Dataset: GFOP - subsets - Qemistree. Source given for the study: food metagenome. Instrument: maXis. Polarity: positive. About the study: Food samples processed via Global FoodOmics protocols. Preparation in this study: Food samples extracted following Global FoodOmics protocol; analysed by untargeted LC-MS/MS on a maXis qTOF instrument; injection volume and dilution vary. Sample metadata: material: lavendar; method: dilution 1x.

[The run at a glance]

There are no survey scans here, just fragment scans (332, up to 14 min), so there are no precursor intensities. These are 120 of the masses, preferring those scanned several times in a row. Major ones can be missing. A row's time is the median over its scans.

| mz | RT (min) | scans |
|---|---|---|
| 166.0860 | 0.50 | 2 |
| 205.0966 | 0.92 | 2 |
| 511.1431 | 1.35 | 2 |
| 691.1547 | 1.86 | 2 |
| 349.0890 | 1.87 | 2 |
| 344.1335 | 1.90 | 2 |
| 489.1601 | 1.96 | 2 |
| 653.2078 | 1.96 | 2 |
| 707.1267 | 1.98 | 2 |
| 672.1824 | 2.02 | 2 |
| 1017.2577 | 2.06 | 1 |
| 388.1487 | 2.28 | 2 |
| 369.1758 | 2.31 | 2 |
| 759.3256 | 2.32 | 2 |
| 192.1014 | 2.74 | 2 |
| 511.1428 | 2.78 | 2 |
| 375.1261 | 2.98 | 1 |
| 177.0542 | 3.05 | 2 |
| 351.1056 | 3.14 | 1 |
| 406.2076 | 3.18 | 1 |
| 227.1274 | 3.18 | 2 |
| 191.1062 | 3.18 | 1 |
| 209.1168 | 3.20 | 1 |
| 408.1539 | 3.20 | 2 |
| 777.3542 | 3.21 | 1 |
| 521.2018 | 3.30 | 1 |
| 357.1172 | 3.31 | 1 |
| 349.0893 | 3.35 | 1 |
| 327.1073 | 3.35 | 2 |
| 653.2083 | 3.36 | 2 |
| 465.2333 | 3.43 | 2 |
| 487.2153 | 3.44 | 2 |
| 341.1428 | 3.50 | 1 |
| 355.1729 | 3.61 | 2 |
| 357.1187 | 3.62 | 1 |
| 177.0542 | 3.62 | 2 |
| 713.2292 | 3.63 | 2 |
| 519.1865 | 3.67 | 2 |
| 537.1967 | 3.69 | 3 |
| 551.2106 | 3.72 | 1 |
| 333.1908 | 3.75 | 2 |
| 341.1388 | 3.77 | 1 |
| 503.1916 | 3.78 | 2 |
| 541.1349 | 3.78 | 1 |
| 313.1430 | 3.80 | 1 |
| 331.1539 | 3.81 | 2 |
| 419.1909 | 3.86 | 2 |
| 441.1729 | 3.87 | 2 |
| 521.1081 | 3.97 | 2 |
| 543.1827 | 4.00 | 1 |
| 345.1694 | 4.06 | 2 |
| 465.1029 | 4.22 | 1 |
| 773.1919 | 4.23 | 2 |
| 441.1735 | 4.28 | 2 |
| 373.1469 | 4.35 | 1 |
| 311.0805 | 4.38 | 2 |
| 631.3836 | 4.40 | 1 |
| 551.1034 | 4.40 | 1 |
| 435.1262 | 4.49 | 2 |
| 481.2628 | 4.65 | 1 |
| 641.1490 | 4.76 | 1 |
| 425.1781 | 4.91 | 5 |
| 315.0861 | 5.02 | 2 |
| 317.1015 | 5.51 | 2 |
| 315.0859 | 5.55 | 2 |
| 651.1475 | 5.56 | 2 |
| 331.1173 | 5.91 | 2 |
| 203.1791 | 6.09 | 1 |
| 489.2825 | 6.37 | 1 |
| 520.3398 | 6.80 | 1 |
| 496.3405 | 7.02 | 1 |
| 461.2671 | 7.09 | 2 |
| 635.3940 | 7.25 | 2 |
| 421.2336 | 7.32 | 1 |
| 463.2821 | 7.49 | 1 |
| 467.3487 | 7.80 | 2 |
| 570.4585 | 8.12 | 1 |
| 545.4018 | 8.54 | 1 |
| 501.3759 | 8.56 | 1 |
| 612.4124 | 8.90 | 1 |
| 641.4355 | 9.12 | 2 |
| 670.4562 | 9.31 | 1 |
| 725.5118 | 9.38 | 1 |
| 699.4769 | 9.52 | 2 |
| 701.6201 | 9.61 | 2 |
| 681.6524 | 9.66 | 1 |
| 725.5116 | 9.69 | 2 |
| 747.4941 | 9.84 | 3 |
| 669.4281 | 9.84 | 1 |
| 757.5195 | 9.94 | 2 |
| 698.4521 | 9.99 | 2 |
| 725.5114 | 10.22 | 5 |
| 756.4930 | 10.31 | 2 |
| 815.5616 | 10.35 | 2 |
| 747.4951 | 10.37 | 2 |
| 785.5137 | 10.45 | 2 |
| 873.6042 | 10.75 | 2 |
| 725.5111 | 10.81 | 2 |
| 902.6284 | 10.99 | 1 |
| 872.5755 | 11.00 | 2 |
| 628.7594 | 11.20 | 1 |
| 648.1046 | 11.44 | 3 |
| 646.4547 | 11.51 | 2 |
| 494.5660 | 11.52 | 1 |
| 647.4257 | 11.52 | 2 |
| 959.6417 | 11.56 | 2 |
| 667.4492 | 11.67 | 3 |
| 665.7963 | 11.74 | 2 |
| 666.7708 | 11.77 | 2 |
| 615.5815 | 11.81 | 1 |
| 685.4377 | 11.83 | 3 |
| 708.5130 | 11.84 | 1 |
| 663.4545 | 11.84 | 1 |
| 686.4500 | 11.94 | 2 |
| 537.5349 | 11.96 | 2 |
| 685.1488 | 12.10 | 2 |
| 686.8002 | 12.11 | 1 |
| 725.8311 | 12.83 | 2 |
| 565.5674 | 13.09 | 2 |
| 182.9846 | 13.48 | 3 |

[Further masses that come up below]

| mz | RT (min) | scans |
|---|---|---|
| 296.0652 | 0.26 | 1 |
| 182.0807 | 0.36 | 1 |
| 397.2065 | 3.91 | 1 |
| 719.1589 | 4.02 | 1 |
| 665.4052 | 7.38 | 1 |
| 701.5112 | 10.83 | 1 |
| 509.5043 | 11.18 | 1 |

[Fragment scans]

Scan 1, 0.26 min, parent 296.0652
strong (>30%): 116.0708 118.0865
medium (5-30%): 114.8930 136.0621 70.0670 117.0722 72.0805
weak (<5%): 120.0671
[M+K]+ of C8H20NO6P, probably Glycero-3-phosphocholine, C[N+](C)(C)CCOP(=O)([O-])OCC(O)CO. A better scan would help confirm this.
Peak formulas, by exact mass:
  118.0865 C5H12NO2+ loss of C3H8KO4P
  116.0708 C5H10NO2+
  72.0805 C4H10N+
Chance of each structure for C8H20NO6P [M+K]+:
  Glycero-3-phosphocholine, C[N+](C)(C)CCOP(=O)([O-])OCC(O)CO: 0.79
  none of these: 0.21

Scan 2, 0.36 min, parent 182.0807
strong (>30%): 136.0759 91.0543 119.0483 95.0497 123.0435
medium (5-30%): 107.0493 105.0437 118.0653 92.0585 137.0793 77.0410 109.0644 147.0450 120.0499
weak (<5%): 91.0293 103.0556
Neutral formula C9H11NO3 ([M+H]+); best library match Tyrosine, SMILES NC(Cc1ccc(O)cc1)C(=O)O. Compound class: Carboxylic acids and derivatives.
Peak formulas, by exact mass:
  136.0759 C8H10NO+ tyrosine immonium
  123.0435 C7H7O2+ loss of C2H5NO
  119.0483 C8H7O+ loss of CH5NO2
  118.0653 C8H8N+ loss of CH2O2 + H2O
  109.0644 C7H9O+ (*Cc1ccc(O)cc1)
  107.0493 C7H7O+ hydroxybenzyl
  95.0497 C6H7O+ (*c1ccc(O)cc1)
  91.0543 C7H7+ benzyl/tropylium

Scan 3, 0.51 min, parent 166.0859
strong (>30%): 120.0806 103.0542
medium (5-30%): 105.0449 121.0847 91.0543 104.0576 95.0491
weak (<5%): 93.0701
Level 2: Phenylalanine | C9H11NO2 | [M+H]+ | NC(Cc1ccccc1)C(=O)O. Class: Organic acids and derivatives > Carboxylic acids and derivatives.
Peak formulas, by exact mass:
  120.0806 C8H10N+ phenylalanine immonium
  103.0542 C8H7+ loss of CH5NO2
  95.0491 C6H7O+ loss of C3H5NO
  93.0701 C7H9+ (*Cc1ccccc1)
  91.0543 C7H7+ benzyl/tropylium

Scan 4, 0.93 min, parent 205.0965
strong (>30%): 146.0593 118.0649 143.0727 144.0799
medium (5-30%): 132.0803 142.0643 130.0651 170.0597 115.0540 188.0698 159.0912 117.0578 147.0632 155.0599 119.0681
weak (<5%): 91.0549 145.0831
Tryptophan, C11H12N2O2, [M+H]+, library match (level 2). SMILES NC(Cc1c[nH]c2ccccc12)C(=O)O. Class: Organoheterocyclic compounds > Indoles and derivatives.
Peak formulas, by exact mass:
  188.0698 C11H10NO2+ loss of NH3
  170.0597 C11H8NO+ loss of H2O + NH3
  159.0912 C10H11N2+ tryptophan immonium
  146.0593 C9H8NO+ loss of C2H5NO
  144.0799 C10H10N+ loss of CH3NO2
  143.0727 C10H9N+•
  142.0643 C10H8N+ loss of CH5NO2
  132.0803 C9H10N+ (*Cc1c[nH]c2ccccc12)
  130.0651 C9H8N+ indolylmethyl (quinolinium)
  118.0649 C8H8N+ (*c1c[nH]c2ccccc12)
  117.0578 C8H7N+•
  115.0540 C9H7+ loss of C2H6N2O2
  91.0549 C7H7+ loss of C4H6N2O2

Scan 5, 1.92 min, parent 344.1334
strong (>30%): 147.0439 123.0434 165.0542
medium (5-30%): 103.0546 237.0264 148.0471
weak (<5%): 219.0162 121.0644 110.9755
Tentatively Coumaroyl Hexoside, O=C(C=Cc1ccc(O)cc1)OC1OC(CO)C(O)C(O)C1O or a related isomer (C15H18O8, [M+NH4]+). Class: Cinnamic acids and derivatives.
Peak formulas, by exact mass:
  165.0542 C9H9O3+ loss of C6H13NO5
  147.0439 C9H7O2+ loss of C6H15NO6
  123.0434 C7H7O2+
  121.0644 C8H9O+
  103.0546 C8H7+

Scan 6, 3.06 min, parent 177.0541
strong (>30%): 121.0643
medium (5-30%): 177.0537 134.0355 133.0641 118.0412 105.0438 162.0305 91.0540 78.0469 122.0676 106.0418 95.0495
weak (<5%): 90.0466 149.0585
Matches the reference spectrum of herniarin. Formula C10H8O3, ion [M+H]+, structure COc1ccc2ccc(=O)oc2c1.
Peak formulas, by exact mass:
  177.0537 C10H9O3+ precursor
  149.0585 C9H9O2+ loss of CO
  134.0355 C8H6O2+•
  133.0641 C9H9O+ loss of CO2
  121.0643 C8H9O+ loss of C2O2
  118.0412 C8H6O+•
  95.0495 C6H7O+ loss of C4H2O2
  91.0540 C7H7+ loss of C3H2O3

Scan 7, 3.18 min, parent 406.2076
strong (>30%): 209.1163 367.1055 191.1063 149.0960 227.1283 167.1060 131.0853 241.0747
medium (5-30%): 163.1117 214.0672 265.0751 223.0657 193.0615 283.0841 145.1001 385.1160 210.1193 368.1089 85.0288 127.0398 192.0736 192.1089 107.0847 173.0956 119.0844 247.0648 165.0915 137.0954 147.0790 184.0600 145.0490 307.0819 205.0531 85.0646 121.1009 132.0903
[M+NH4]+ of C18H28O9; probably 12:4+3O fatty acyl hexoside, O=C(O)CC1CCC(=O)C1CC=CCCOC1OC(CO)C(O)C(O)C1O or a near isomer. Class: Fatty Acyls.
Peak formulas, by exact mass:
  227.1283 C12H19O4+ loss of C6H13NO5
  209.1163 C12H17O3+ loss of C6H15NO6
  191.1063 C12H15O2+
  184.0600 C8H10NO4+
  173.0956 C12H13O+
  167.1060 C10H15O2+
  165.0915 C10H13O2+
  163.1117 C11H15O+
  149.0960 C10H13O+
  145.1001 C11H13+
  145.0490 C6H9O4+
  137.0954 C9H13O+
  131.0853 C10H11+
  127.0398 C6H7O3+
  121.1009 C9H13+
  119.0844 C9H11+
  107.0847 C8H11+
  85.0646 C5H9O+
  85.0288 C4H5O2+
Chance of each structure for C18H28O9 [M+NH4]+:
  12:4+3O fatty acyl hexoside, O=C(O)CC1CCC(=O)C1CC=CCCOC1OC(CO)C(O)C(O)C1O: 0.11
  CC=CC(CC1C(=O)CCC1CC(=O)O)OC1OC(CO)C(O)C(O)C1O: 0.06
  beta-Glucopyranosyl-11-hydroxyjasmonic acid, CC(C=CCC1C(=O)CCC1CC(=O)O)OC1OC(CO)C(O)C(O)C1O: 0.04
  O=C(O)CC1CCC(=O)C1CC=CCCOC1C(CO)OC(O)C(O)C1O: 0.03
  none of these: 0.76

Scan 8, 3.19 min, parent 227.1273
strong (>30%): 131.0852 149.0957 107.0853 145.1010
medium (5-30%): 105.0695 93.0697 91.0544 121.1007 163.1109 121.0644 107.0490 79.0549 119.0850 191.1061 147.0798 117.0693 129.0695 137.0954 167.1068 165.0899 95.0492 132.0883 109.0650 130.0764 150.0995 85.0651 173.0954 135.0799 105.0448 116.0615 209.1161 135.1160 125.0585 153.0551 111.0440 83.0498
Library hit: 12-hydroxyjasmonic acid; C12H18O4; [M+H]+; O=C(O)CC1CCC(=O)C1CC=CCCO.
Peak formulas, by exact mass:
  209.1161 C12H17O3+ loss of H2O
  191.1061 C12H15O2+ loss of 2 H2O
  173.0954 C12H13O+ loss of 3 H2O
  167.1068 C10H15O2+ (*C1CCC(=O)C1CC=CCCO)
  165.0899 C10H13O2+ loss of C2H6O2
  163.1109 C11H15O+ loss of CH2O2 + H2O
  153.0551 C8H9O3+ loss of C4H10O
  149.0957 C10H13O+ loss of C2H6O3
  147.0798 C10H11O+
  145.1010 C11H13+
  137.0954 C9H13O+ loss of C3H6O3
  135.1160 C10H15+ loss of C2H4O4
  131.0852 C10H11+
  129.0695 C10H9+
  125.0585 C7H9O2+ loss of C5H10O2
  121.1007 C9H13+ loss of C3H6O4
  121.0644 C8H9O+ loss of C4H10O3
  119.0850 C9H11+ loss of C3H8O4
  117.0693 C9H9+
  111.0440 C6H7O2+ loss of C6H12O2
  109.0650 C7H9O+ loss of C5H10O3
  107.0853 C8H11+ loss of C4H8O4
  107.0490 C7H7O+ loss of C5H12O3
  105.0695 C8H9+ loss of C4H10O4
  95.0492 C6H7O+ loss of C6H12O3
  93.0697 C7H9+ loss of C5H10O4
  91.0544 C7H7+ loss of C5H12O4
  85.0651 C5H9O+ (*CC=CCCO)
  83.0498 C5H7O+ loss of C7H12O3
  79.0549 C6H7+ loss of C6H12O4

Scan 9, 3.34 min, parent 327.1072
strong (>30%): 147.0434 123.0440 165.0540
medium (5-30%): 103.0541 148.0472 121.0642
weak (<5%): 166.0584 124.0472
Tentative: 3-[2-[(2S,3R,4S,5S,6R)-3,4,5-trihydroxy-6-(hydroxymethyl)oxan-2-yl]oxyphenyl]prop-2-enoic acid (C15H18O8, [M+H]+), O=C(O)C=Cc1ccccc1OC1OC(CO)C(O)C(O)C1O, or a close isomer. The spectrum does not separate it from 3-[4-[(2S,3R,4S,5S,6R)-3,4,5-trihydroxy-6-(hydroxymethyl)oxan-2-yl]oxyphenyl]prop-2-enoic acid (O=C(O)C=Cc1ccc(OC2OC(CO)C(O)C(O)C2O)cc1). Compound class: Organic oxygen compounds / Organooxygen compounds.
Peak formulas, by exact mass:
  165.0540 C9H9O3+ loss of C6H10O5
  147.0434 C9H7O2+ loss of C6H12O6
  123.0440 C7H7O2+
  121.0642 C8H9O+
  103.0541 C8H7+

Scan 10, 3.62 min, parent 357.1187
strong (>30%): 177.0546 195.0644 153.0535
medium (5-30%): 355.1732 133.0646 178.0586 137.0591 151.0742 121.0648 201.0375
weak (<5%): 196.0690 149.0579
Tentatively Gentiopicroside, C=CC1C2=CCOC(=O)C2=COC1OC1OC(CO)C(O)C(O)C1O or a related isomer (C16H20O9, [M+H]+). Class: Organooxygen compounds.
Peak formulas, by exact mass:
  195.0644 C10H11O4+ loss of C6H10O5
  177.0546 C10H9O3+ loss of C6H12O6
  153.0535 C8H9O3+
  151.0742 C9H11O2+
  137.0591 C8H9O2+
  133.0646 C9H9O+
  121.0648 C8H9O+
Chance of each structure for C16H20O9 [M+H]+:
  Gentiopicroside, C=CC1C2=CCOC(=O)C2=COC1OC1OC(CO)C(O)C(O)C1O: 0.44
  none of these: 0.56

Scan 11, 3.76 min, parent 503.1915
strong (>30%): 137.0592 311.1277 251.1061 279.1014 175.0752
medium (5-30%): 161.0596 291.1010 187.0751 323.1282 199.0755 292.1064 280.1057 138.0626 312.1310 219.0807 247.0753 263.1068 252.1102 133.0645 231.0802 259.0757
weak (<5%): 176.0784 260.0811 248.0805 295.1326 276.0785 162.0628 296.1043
[M+H-H2O]+ of Dehydrodiconiferyl alcohol 4-O-beta-D-glucopyranoside (C26H32O11); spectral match. COc1cc(C2Oc3c(OC)cc(C=CCO)cc3C2CO)ccc1OC1OC(CO)C(O)C(O)C1O Regioisomers cannot be ruled out by MS2. Class: 2-arylbenzofuran flavonoids.
Peak formulas, by exact mass:
  323.1282 C20H19O4+ loss of C6H12O6
  311.1277 C19H19O4+ loss of C7H12O6
  295.1326 C19H19O3+
  291.1010 C19H15O3+
  279.1014 C18H15O3+
  263.1068 C18H15O2+
  259.0757 C18H11O2+
  251.1061 C17H15O2+
  247.0753 C17H11O2+
  231.0802 C17H11O+
  219.0807 C16H11O+
  199.0755 C13H11O2+
  187.0751 C12H11O2+
  175.0752 C11H11O2+
  161.0596 C10H9O2+
  137.0592 C8H9O2+
  133.0645 C9H9O+

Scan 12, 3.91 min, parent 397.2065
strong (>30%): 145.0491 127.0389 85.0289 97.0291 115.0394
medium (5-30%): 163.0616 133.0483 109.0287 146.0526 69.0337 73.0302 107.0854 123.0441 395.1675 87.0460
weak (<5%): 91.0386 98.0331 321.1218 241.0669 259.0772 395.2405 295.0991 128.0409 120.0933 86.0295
Tentatively hexyl 6-O-pentopyranosylhexopyranoside, CCCCCCOC1OC(COC2OCC(O)C(O)C2O)C(O)C(O)C1O or a related isomer (C17H32O10, [M+H]+).
Peak formulas, by exact mass:
  145.0491 C6H9O4+
  133.0483 C5H9O4+
  127.0389 C6H7O3+
  123.0441 C7H7O2+
  115.0394 C5H7O3+
  109.0287 C6H5O2+
  107.0854 C8H11+
  97.0291 C5H5O2+
  91.0386 C3H7O3+
  85.0289 C4H5O2+
  69.0337 C4H5O+
Chance of each structure for C17H32O10 [M+H]+:
  hexyl 6-O-pentopyranosylhexopyranoside, CCCCCCOC1OC(COC2OCC(O)C(O)C2O)C(O)C(O)C1O: 0.40
  1-Hexanol arabinosylglucoside, CCCCCCOC1OC(COC2OC(CO)C(O)C2O)C(O)C(O)C1O: 0.08
  none of these: 0.52

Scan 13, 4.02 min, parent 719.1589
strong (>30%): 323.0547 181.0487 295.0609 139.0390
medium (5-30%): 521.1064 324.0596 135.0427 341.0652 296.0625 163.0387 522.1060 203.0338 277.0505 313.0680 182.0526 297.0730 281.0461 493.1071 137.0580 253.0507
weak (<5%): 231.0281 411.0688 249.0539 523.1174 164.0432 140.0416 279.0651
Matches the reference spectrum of Salvianolic acid B. Formula C36H30O16, ion [M+H]+, structure O=C(C=Cc1ccc(O)c2c1C(C(=O)OC(Cc1ccc(O)c(O)c1)C(=O)O)C(c1ccc(O)c(O)c1)O2)OC(Cc1ccc(O)c(O)c1)C(=O)O.
Peak formulas, by exact mass:
  521.1064 C27H21O11+ loss of C9H10O5
  411.0688 C21H15O9+
  341.0652 C18H13O7+
  323.0547 C18H11O6+
  313.0680 C17H13O6+
  295.0609 C17H11O5+
  279.0651 C17H11O4+
  277.0505 C17H9O4+
  253.0507 C15H9O4+
  249.0539 C16H9O3+
  231.0281 C12H7O5+
  203.0338 C11H7O4+
  181.0487 C9H9O4+ (*C(Cc1ccc(O)c(O)c1)C(=O)O)
  163.0387 C9H7O3+ caffeoyl acylium
  139.0390 C7H7O3+
  135.0427 C8H7O2+

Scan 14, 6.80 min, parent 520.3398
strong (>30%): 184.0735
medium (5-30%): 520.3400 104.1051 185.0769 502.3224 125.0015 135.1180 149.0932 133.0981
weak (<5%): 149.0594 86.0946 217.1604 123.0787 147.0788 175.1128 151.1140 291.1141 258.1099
A weak lead: LPC 18:2, C26H50NO7P, [M+H]+. A better scan would help confirm this.
Peak formulas, by exact mass:
  520.3400 C26H51NO7P+ precursor
  184.0735 C5H15NO4P+
  149.0594 C9H9O2+

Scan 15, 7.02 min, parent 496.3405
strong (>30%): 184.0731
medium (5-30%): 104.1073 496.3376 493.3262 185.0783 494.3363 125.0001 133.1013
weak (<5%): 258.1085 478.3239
Fragments are those of a lysophosphatidylcholine. Mass fits LPC 16:0, C24H50NO7P, as [M+H]+. The spectrum gives chain length, not branching or attachment site.
Peak formulas, by exact mass:
  496.3376 C24H51NO7P+ precursor
  258.1085 C8H21NO6P+
  184.0731 C5H15NO4P+
  133.1013 C10H13+
  125.0001 C2H6O4P+
  104.1073 C5H14NO+

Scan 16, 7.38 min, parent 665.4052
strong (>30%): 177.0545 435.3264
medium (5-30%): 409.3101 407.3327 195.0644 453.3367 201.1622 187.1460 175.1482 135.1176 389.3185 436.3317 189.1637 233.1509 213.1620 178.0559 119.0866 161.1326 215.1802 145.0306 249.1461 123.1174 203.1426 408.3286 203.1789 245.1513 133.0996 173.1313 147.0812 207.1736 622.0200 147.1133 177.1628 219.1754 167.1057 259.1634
Tentatively 3-O-trans-Feruloyleuscaphic acid, COc1cc(C=CC(=O)OC2C(O)CC3(C)C(CCC4(C)C3CC=C3C5C(C(=O)O)(CCC(C)C5(C)O)CCC34C)C2(C)C)ccc1O or a related isomer (C40H56O8, [M+H]+). Class: Prenol lipids.
Peak formulas, by exact mass:
  453.3367 C30H45O3+
  435.3264 C30H43O2+
  409.3101 C28H41O2+
  407.3327 C29H43O+
  389.3185 C29H41+
  219.1754 C15H23O+
  215.1802 C16H23+
  213.1620 C16H21+
  207.1736 C14H23O+
  203.1789 C15H23+
  203.1426 C14H19O+
  201.1622 C15H21+
  195.0644 C10H11O4+
  189.1637 C14H21+
  177.1628 C13H21+
  177.0545 C10H9O3+
  175.1482 C13H19+
  173.1313 C13H17+
  167.1057 C10H15O2+
  161.1326 C12H17+
  147.0812 C10H11O+
  135.1176 C10H15+
  123.1174 C9H15+
Chance of each structure for C40H56O8 [M+H]+:
  3-O-trans-Feruloyleuscaphic acid, COc1cc(C=CC(=O)OC2C(O)CC3(C)C(CCC4(C)C3CC=C3C5C(C(=O)O)(CCC(C)C5(C)O)CCC34C)C2(C)C)ccc1O: 0.14
  COc1cc(C=CC(=O)OCC2(C)C(O)CCC3(C)C2CCC2(C)C3CC=C3C4C(C(=O)O)(CCC(C)C4(C)O)CCC32C)ccc1O: 0.13
  none of these: 0.73

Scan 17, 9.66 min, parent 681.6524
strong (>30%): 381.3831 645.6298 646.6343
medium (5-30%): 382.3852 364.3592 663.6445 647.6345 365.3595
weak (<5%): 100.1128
Tentatively CCCCCCC(O)CCCCCCCCCCC(=O)NCCCCCCNC(=O)CCCCCCCCCCC(O)CCCCCC or a related isomer (C42H84N2O4, [M+H]+).
Peak formulas, by exact mass:
  645.6298 C42H81N2O2+ loss of 2 H2O
  381.3831 C24H49N2O+
  364.3592 C24H46NO+
  100.1128 C6H14N+

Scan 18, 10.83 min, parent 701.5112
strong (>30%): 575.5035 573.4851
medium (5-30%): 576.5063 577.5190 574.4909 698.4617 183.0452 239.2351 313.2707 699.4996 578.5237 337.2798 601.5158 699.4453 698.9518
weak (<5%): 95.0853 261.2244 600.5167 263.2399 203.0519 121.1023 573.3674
Tentatively 1-palmitoyl-2-linoleoyl-glycero-3-phosphoethanol, CCCCCC=CCC=CCCCCCCCC(=O)OC(COC(=O)CCCCCCCCCCCCCCC)COP(=O)(O)OCC or a related isomer (C39H73O8P, [M+H]+). Class: Glycerophospholipids.
Peak formulas, by exact mass:
  601.5158 C39H69O4+
  577.5190 C37H69O4+ loss of C2H5O4P
  575.5035 C37H67O4+ loss of C2H7O4P
  573.4851 C37H65O4+
  239.2351 C16H31O+
  95.0853 C7H11+

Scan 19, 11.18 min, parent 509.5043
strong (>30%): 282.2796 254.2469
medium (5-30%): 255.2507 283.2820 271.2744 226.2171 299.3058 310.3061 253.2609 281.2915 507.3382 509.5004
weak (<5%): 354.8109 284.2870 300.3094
Tentatively N-[2-(tetradecanoylamino)ethyl]hexadecanamide, CCCCCCCCCCCCCCCC(=O)NCCNC(=O)CCCCCCCCCCCCC or a related isomer (C32H64N2O2, [M+H]+). Class: Fatty Acyls.
Peak formulas, by exact mass:
  509.5004 C32H65N2O2+ precursor
  299.3058 C18H39N2O+
  282.2796 C18H36NO+
  271.2744 C16H35N2O+
  254.2469 C16H32NO+
  226.2171 C14H28NO+

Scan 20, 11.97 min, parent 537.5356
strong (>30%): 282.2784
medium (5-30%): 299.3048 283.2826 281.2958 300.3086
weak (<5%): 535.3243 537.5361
Tentatively N-[2-(hexadecanoylamino)ethyl]hexadecanamide, CCCCCCCCCCCCCCCC(=O)NCCNC(=O)CCCCCCCCCCCCCCC or a related isomer (C34H68N2O2, [M+H]+).
Peak formulas, by exact mass:
  537.5361 C34H69N2O2+ precursor
  299.3048 C18H39N2O+
  282.2784 C18H36NO+
  281.2958 C18H37N2+

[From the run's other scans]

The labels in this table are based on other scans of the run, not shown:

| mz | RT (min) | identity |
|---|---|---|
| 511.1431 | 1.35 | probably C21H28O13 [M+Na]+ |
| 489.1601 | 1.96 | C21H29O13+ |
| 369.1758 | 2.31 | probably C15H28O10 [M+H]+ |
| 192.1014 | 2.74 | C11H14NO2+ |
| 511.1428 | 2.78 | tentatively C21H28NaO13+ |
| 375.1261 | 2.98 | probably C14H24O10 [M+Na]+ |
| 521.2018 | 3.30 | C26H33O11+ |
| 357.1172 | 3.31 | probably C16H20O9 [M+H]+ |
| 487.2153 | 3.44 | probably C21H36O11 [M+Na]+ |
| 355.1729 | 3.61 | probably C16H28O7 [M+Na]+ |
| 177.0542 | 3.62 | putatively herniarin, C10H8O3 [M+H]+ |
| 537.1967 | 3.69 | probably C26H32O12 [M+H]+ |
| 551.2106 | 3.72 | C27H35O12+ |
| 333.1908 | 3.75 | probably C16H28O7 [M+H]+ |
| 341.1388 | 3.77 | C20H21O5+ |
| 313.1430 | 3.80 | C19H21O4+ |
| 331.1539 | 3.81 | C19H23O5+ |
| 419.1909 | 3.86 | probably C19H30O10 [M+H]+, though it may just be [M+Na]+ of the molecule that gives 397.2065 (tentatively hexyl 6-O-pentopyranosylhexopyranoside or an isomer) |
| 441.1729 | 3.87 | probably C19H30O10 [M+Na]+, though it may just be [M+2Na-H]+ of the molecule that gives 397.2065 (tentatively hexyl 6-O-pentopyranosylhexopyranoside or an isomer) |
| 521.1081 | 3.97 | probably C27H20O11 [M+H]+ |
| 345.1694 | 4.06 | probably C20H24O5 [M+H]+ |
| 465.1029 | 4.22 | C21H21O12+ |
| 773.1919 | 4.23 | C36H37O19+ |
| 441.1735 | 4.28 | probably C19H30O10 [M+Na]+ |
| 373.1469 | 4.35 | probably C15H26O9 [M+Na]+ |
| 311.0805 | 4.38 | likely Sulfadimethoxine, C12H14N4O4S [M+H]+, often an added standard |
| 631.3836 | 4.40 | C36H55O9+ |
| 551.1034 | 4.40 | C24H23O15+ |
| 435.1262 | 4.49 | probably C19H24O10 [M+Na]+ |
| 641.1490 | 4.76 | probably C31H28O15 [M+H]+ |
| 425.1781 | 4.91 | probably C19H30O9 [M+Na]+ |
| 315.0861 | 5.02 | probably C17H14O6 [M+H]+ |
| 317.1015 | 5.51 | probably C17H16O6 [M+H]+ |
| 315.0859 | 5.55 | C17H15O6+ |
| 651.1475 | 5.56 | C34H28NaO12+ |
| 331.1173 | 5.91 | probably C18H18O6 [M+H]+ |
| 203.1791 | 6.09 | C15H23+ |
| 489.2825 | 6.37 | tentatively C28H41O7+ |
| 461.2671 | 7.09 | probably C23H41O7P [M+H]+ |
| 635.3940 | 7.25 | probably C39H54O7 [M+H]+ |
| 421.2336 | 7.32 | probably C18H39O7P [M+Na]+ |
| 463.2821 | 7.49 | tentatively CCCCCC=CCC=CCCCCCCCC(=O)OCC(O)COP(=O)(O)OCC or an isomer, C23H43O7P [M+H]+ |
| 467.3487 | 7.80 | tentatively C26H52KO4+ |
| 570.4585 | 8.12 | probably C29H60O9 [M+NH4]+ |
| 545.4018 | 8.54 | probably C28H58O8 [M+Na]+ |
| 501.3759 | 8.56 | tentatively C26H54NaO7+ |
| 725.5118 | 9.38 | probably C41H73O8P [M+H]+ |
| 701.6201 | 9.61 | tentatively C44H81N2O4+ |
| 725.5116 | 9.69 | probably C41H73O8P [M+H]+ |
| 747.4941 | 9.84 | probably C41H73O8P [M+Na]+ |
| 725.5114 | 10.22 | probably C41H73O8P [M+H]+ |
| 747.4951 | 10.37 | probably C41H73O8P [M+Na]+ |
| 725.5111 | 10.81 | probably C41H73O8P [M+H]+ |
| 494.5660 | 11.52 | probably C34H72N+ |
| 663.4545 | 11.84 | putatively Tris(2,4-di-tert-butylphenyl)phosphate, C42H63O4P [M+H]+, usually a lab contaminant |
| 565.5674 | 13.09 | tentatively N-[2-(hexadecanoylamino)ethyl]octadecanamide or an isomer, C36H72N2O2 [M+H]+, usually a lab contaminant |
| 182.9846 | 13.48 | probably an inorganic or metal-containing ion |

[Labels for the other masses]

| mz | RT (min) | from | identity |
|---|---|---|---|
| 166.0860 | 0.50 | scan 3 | putatively Phenylalanine, C9H11NO2 [M+H]+ |
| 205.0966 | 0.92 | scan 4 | putatively Tryptophan, C11H12N2O2 [M+H]+ |
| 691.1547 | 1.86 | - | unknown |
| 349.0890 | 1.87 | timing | probably [M+Na]+ of the molecule that gives 344.1335 (tentatively Coumaroyl Hexoside or an isomer) |
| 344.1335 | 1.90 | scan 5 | tentatively Coumaroyl Hexoside or an isomer, C15H18O8 [M+NH4]+ |
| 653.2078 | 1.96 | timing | probably [2M+H]+ of the molecule that gives 344.1335 (tentatively Coumaroyl Hexoside or an isomer) |
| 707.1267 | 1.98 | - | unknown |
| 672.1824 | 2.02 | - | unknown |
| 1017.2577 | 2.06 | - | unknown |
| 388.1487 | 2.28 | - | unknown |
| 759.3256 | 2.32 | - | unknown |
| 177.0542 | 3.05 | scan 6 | putatively herniarin, C10H8O3 [M+H]+ |
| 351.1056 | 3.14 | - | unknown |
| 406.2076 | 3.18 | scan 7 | likely 12:4+3O fatty acyl hexoside or an isomer, C18H28O9 [M+NH4]+ |
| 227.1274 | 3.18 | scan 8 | putatively 12-hydroxyjasmonic acid, C12H18O4 [M+H]+ |
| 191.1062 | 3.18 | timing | probably [M+H-2H2O]+ of the molecule that gives 227.1274 (putatively 12-hydroxyjasmonic acid) |
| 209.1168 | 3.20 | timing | probably [M+H-H2O]+ of the molecule that gives 227.1274 (putatively 12-hydroxyjasmonic acid) |
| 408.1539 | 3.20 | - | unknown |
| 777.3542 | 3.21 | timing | probably [2M+H]+ of the molecule that gives 406.2076 (likely 12:4+3O fatty acyl hexoside or an isomer) |
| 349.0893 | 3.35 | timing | probably [M+Na]+ of the molecule that gives 327.1073 (C15H18O8) |
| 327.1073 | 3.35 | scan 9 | tentatively 3-[2-[(2S,3R,4S,5S,6R)-3,4,5-trihydroxy-6-(hydroxymethyl)oxan-2-yl]oxyphenyl]prop-2-enoic acid or an isomer, C15H18O8 [M+H]+ |
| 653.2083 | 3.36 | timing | probably [2M+H]+ of the molecule that gives 327.1073 (C15H18O8) |
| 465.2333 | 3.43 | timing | probably [M+H]+ of the molecule that gives 487.2153 (C21H36O11) |
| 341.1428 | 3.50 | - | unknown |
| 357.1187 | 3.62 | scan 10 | tentatively Gentiopicroside or an isomer, C16H20O9 [M+H]+ |
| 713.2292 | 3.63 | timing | probably [2M+H]+ of the molecule that gives 357.1187 (tentatively Gentiopicroside or an isomer) |
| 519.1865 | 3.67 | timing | probably [M+H-H2O]+ of the molecule that gives 537.1967 (C26H32O12) |
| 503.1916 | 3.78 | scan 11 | putatively Dehydrodiconiferyl alcohol 4-O-beta-D-glucopyranoside or an isomer, C26H32O11 [M+H-H2O]+ |
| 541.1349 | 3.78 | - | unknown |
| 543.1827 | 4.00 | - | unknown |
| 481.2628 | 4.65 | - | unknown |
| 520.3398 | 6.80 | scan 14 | tentatively LPC 18:2, C26H50NO7P [M+H]+ |
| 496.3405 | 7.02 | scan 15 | LPC 16:0, C24H50NO7P [M+H]+ |
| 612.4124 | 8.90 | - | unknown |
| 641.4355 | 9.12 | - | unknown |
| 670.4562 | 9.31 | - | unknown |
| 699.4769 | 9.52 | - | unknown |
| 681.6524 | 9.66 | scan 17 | tentatively CCCCCCC(O)CCCCCCCCCCC(=O)NCCCCCCNC(=O)CCCCCCCCCCC(O)CCCCCC or an isomer, C42H84N2O4 [M+H]+, usually a lab contaminant |
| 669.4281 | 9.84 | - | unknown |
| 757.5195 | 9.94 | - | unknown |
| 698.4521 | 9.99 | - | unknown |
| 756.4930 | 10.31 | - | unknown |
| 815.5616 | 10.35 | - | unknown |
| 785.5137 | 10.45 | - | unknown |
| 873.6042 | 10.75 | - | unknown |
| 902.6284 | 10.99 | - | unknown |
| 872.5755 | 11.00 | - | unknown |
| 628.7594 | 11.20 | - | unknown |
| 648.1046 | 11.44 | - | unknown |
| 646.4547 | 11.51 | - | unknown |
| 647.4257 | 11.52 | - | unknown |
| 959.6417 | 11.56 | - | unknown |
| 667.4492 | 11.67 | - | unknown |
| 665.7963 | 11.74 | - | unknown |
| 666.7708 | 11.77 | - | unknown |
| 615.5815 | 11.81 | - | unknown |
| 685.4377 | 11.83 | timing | probably [M+Na]+ of the molecule that gives 663.4545 (putatively Tris(2,4-di-tert-butylphenyl)phosphate), usually a lab contaminant |
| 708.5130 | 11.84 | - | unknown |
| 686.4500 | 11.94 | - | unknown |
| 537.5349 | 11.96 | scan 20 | tentatively N-[2-(hexadecanoylamino)ethyl]hexadecanamide or an isomer, C34H68N2O2 [M+H]+, usually a lab contaminant |
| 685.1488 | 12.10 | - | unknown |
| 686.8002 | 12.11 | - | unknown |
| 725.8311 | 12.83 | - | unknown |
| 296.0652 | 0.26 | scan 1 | likely Glycero-3-phosphocholine, C8H20NO6P [M+K]+ |
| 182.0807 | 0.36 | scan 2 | putatively Tyrosine, C9H11NO3 [M+H]+ |
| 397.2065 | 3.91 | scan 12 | tentatively hexyl 6-O-pentopyranosylhexopyranoside or an isomer, C17H32O10 [M+H]+ |
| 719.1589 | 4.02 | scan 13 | putatively Salvianolic acid B, C36H30O16 [M+H]+ |
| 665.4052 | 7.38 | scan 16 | tentatively 3-O-trans-Feruloyleuscaphic acid or an isomer, C40H56O8 [M+H]+ |
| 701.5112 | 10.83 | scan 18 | tentatively 1-palmitoyl-2-linoleoyl-glycero-3-phosphoethanol or an isomer, C39H73O8P [M+H]+ |
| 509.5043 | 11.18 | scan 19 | tentatively N-[2-(tetradecanoylamino)ethyl]hexadecanamide or an isomer, C32H64N2O2 [M+H]+, usually a lab contaminant |

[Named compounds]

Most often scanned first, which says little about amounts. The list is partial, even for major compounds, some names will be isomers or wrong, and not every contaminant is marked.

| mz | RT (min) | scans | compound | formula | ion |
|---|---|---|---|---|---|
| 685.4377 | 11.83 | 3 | putatively Tris(2,4-di-tert-butylphenyl)phosphate, usually a lab contaminant | C42H63O4P | probably [M+Na]+ |
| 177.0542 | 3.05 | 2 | putatively herniarin | C10H8O3 | [M+H]+ |
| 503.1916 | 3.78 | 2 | putatively Dehydrodiconiferyl alcohol 4-O-beta-D-glucopyranoside or an isomer | C26H32O11 | [M+H-H2O]+ |
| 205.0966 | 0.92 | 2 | putatively Tryptophan | C11H12N2O2 | [M+H]+ |
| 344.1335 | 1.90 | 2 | tentatively Coumaroyl Hexoside or an isomer | C15H18O8 | [M+NH4]+ |
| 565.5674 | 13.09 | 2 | tentatively N-[2-(hexadecanoylamino)ethyl]octadecanamide or an isomer, usually a lab contaminant | C36H72N2O2 | [M+H]+ |
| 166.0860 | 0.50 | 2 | putatively Phenylalanine | C9H11NO2 | [M+H]+ |
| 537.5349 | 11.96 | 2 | tentatively N-[2-(hexadecanoylamino)ethyl]hexadecanamide or an isomer, usually a lab contaminant | C34H68N2O2 | [M+H]+ |
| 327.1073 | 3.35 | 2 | tentatively 3-[2-[(2S,3R,4S,5S,6R)-3,4,5-trihydroxy-6-(hydroxymethyl)oxan-2-yl]oxyphenyl]prop-2-enoic acid or an isomer | C15H18O8 | [M+H]+ |
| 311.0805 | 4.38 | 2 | likely Sulfadimethoxine, often an added standard | C12H14N4O4S | [M+H]+ |
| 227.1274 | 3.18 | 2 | putatively 12-hydroxyjasmonic acid | C12H18O4 | [M+H]+ |
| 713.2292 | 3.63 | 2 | tentatively Gentiopicroside or an isomer | C16H20O9 | probably [2M+H]+ |
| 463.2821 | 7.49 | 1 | tentatively CCCCCC=CCC=CCCCCCCCC(=O)OCC(O)COP(=O)(O)OCC or an isomer | C23H43O7P | [M+H]+ |
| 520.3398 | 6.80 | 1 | tentatively LPC 18:2 | C26H50NO7P | [M+H]+ |
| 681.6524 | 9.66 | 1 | tentatively CCCCCCC(O)CCCCCCCCCCC(=O)NCCCCCCNC(=O)CCCCCCCCCCC(O)CCCCCC or an isomer, usually a lab contaminant | C42H84N2O4 | [M+H]+ |
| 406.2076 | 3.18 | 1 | likely 12:4+3O fatty acyl hexoside or an isomer | C18H28O9 | [M+NH4]+ |
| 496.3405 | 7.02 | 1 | LPC 16:0 | C24H50NO7P | [M+H]+ |
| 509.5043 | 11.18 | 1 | tentatively N-[2-(tetradecanoylamino)ethyl]hexadecanamide or an isomer, usually a lab contaminant | C32H64N2O2 | [M+H]+ |
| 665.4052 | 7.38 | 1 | tentatively 3-O-trans-Feruloyleuscaphic acid or an isomer | C40H56O8 | [M+H]+ |
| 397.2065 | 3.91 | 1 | tentatively hexyl 6-O-pentopyranosylhexopyranoside or an isomer | C17H32O10 | [M+H]+ |
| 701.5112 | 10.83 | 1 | tentatively 1-palmitoyl-2-linoleoyl-glycero-3-phosphoethanol or an isomer | C39H73O8P | [M+H]+ |
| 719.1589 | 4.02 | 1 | putatively Salvianolic acid B | C36H30O16 | [M+H]+ |
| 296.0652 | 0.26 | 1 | likely Glycero-3-phosphocholine | C8H20NO6P | [M+K]+ |
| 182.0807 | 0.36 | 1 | putatively Tyrosine | C9H11NO3 | [M+H]+ |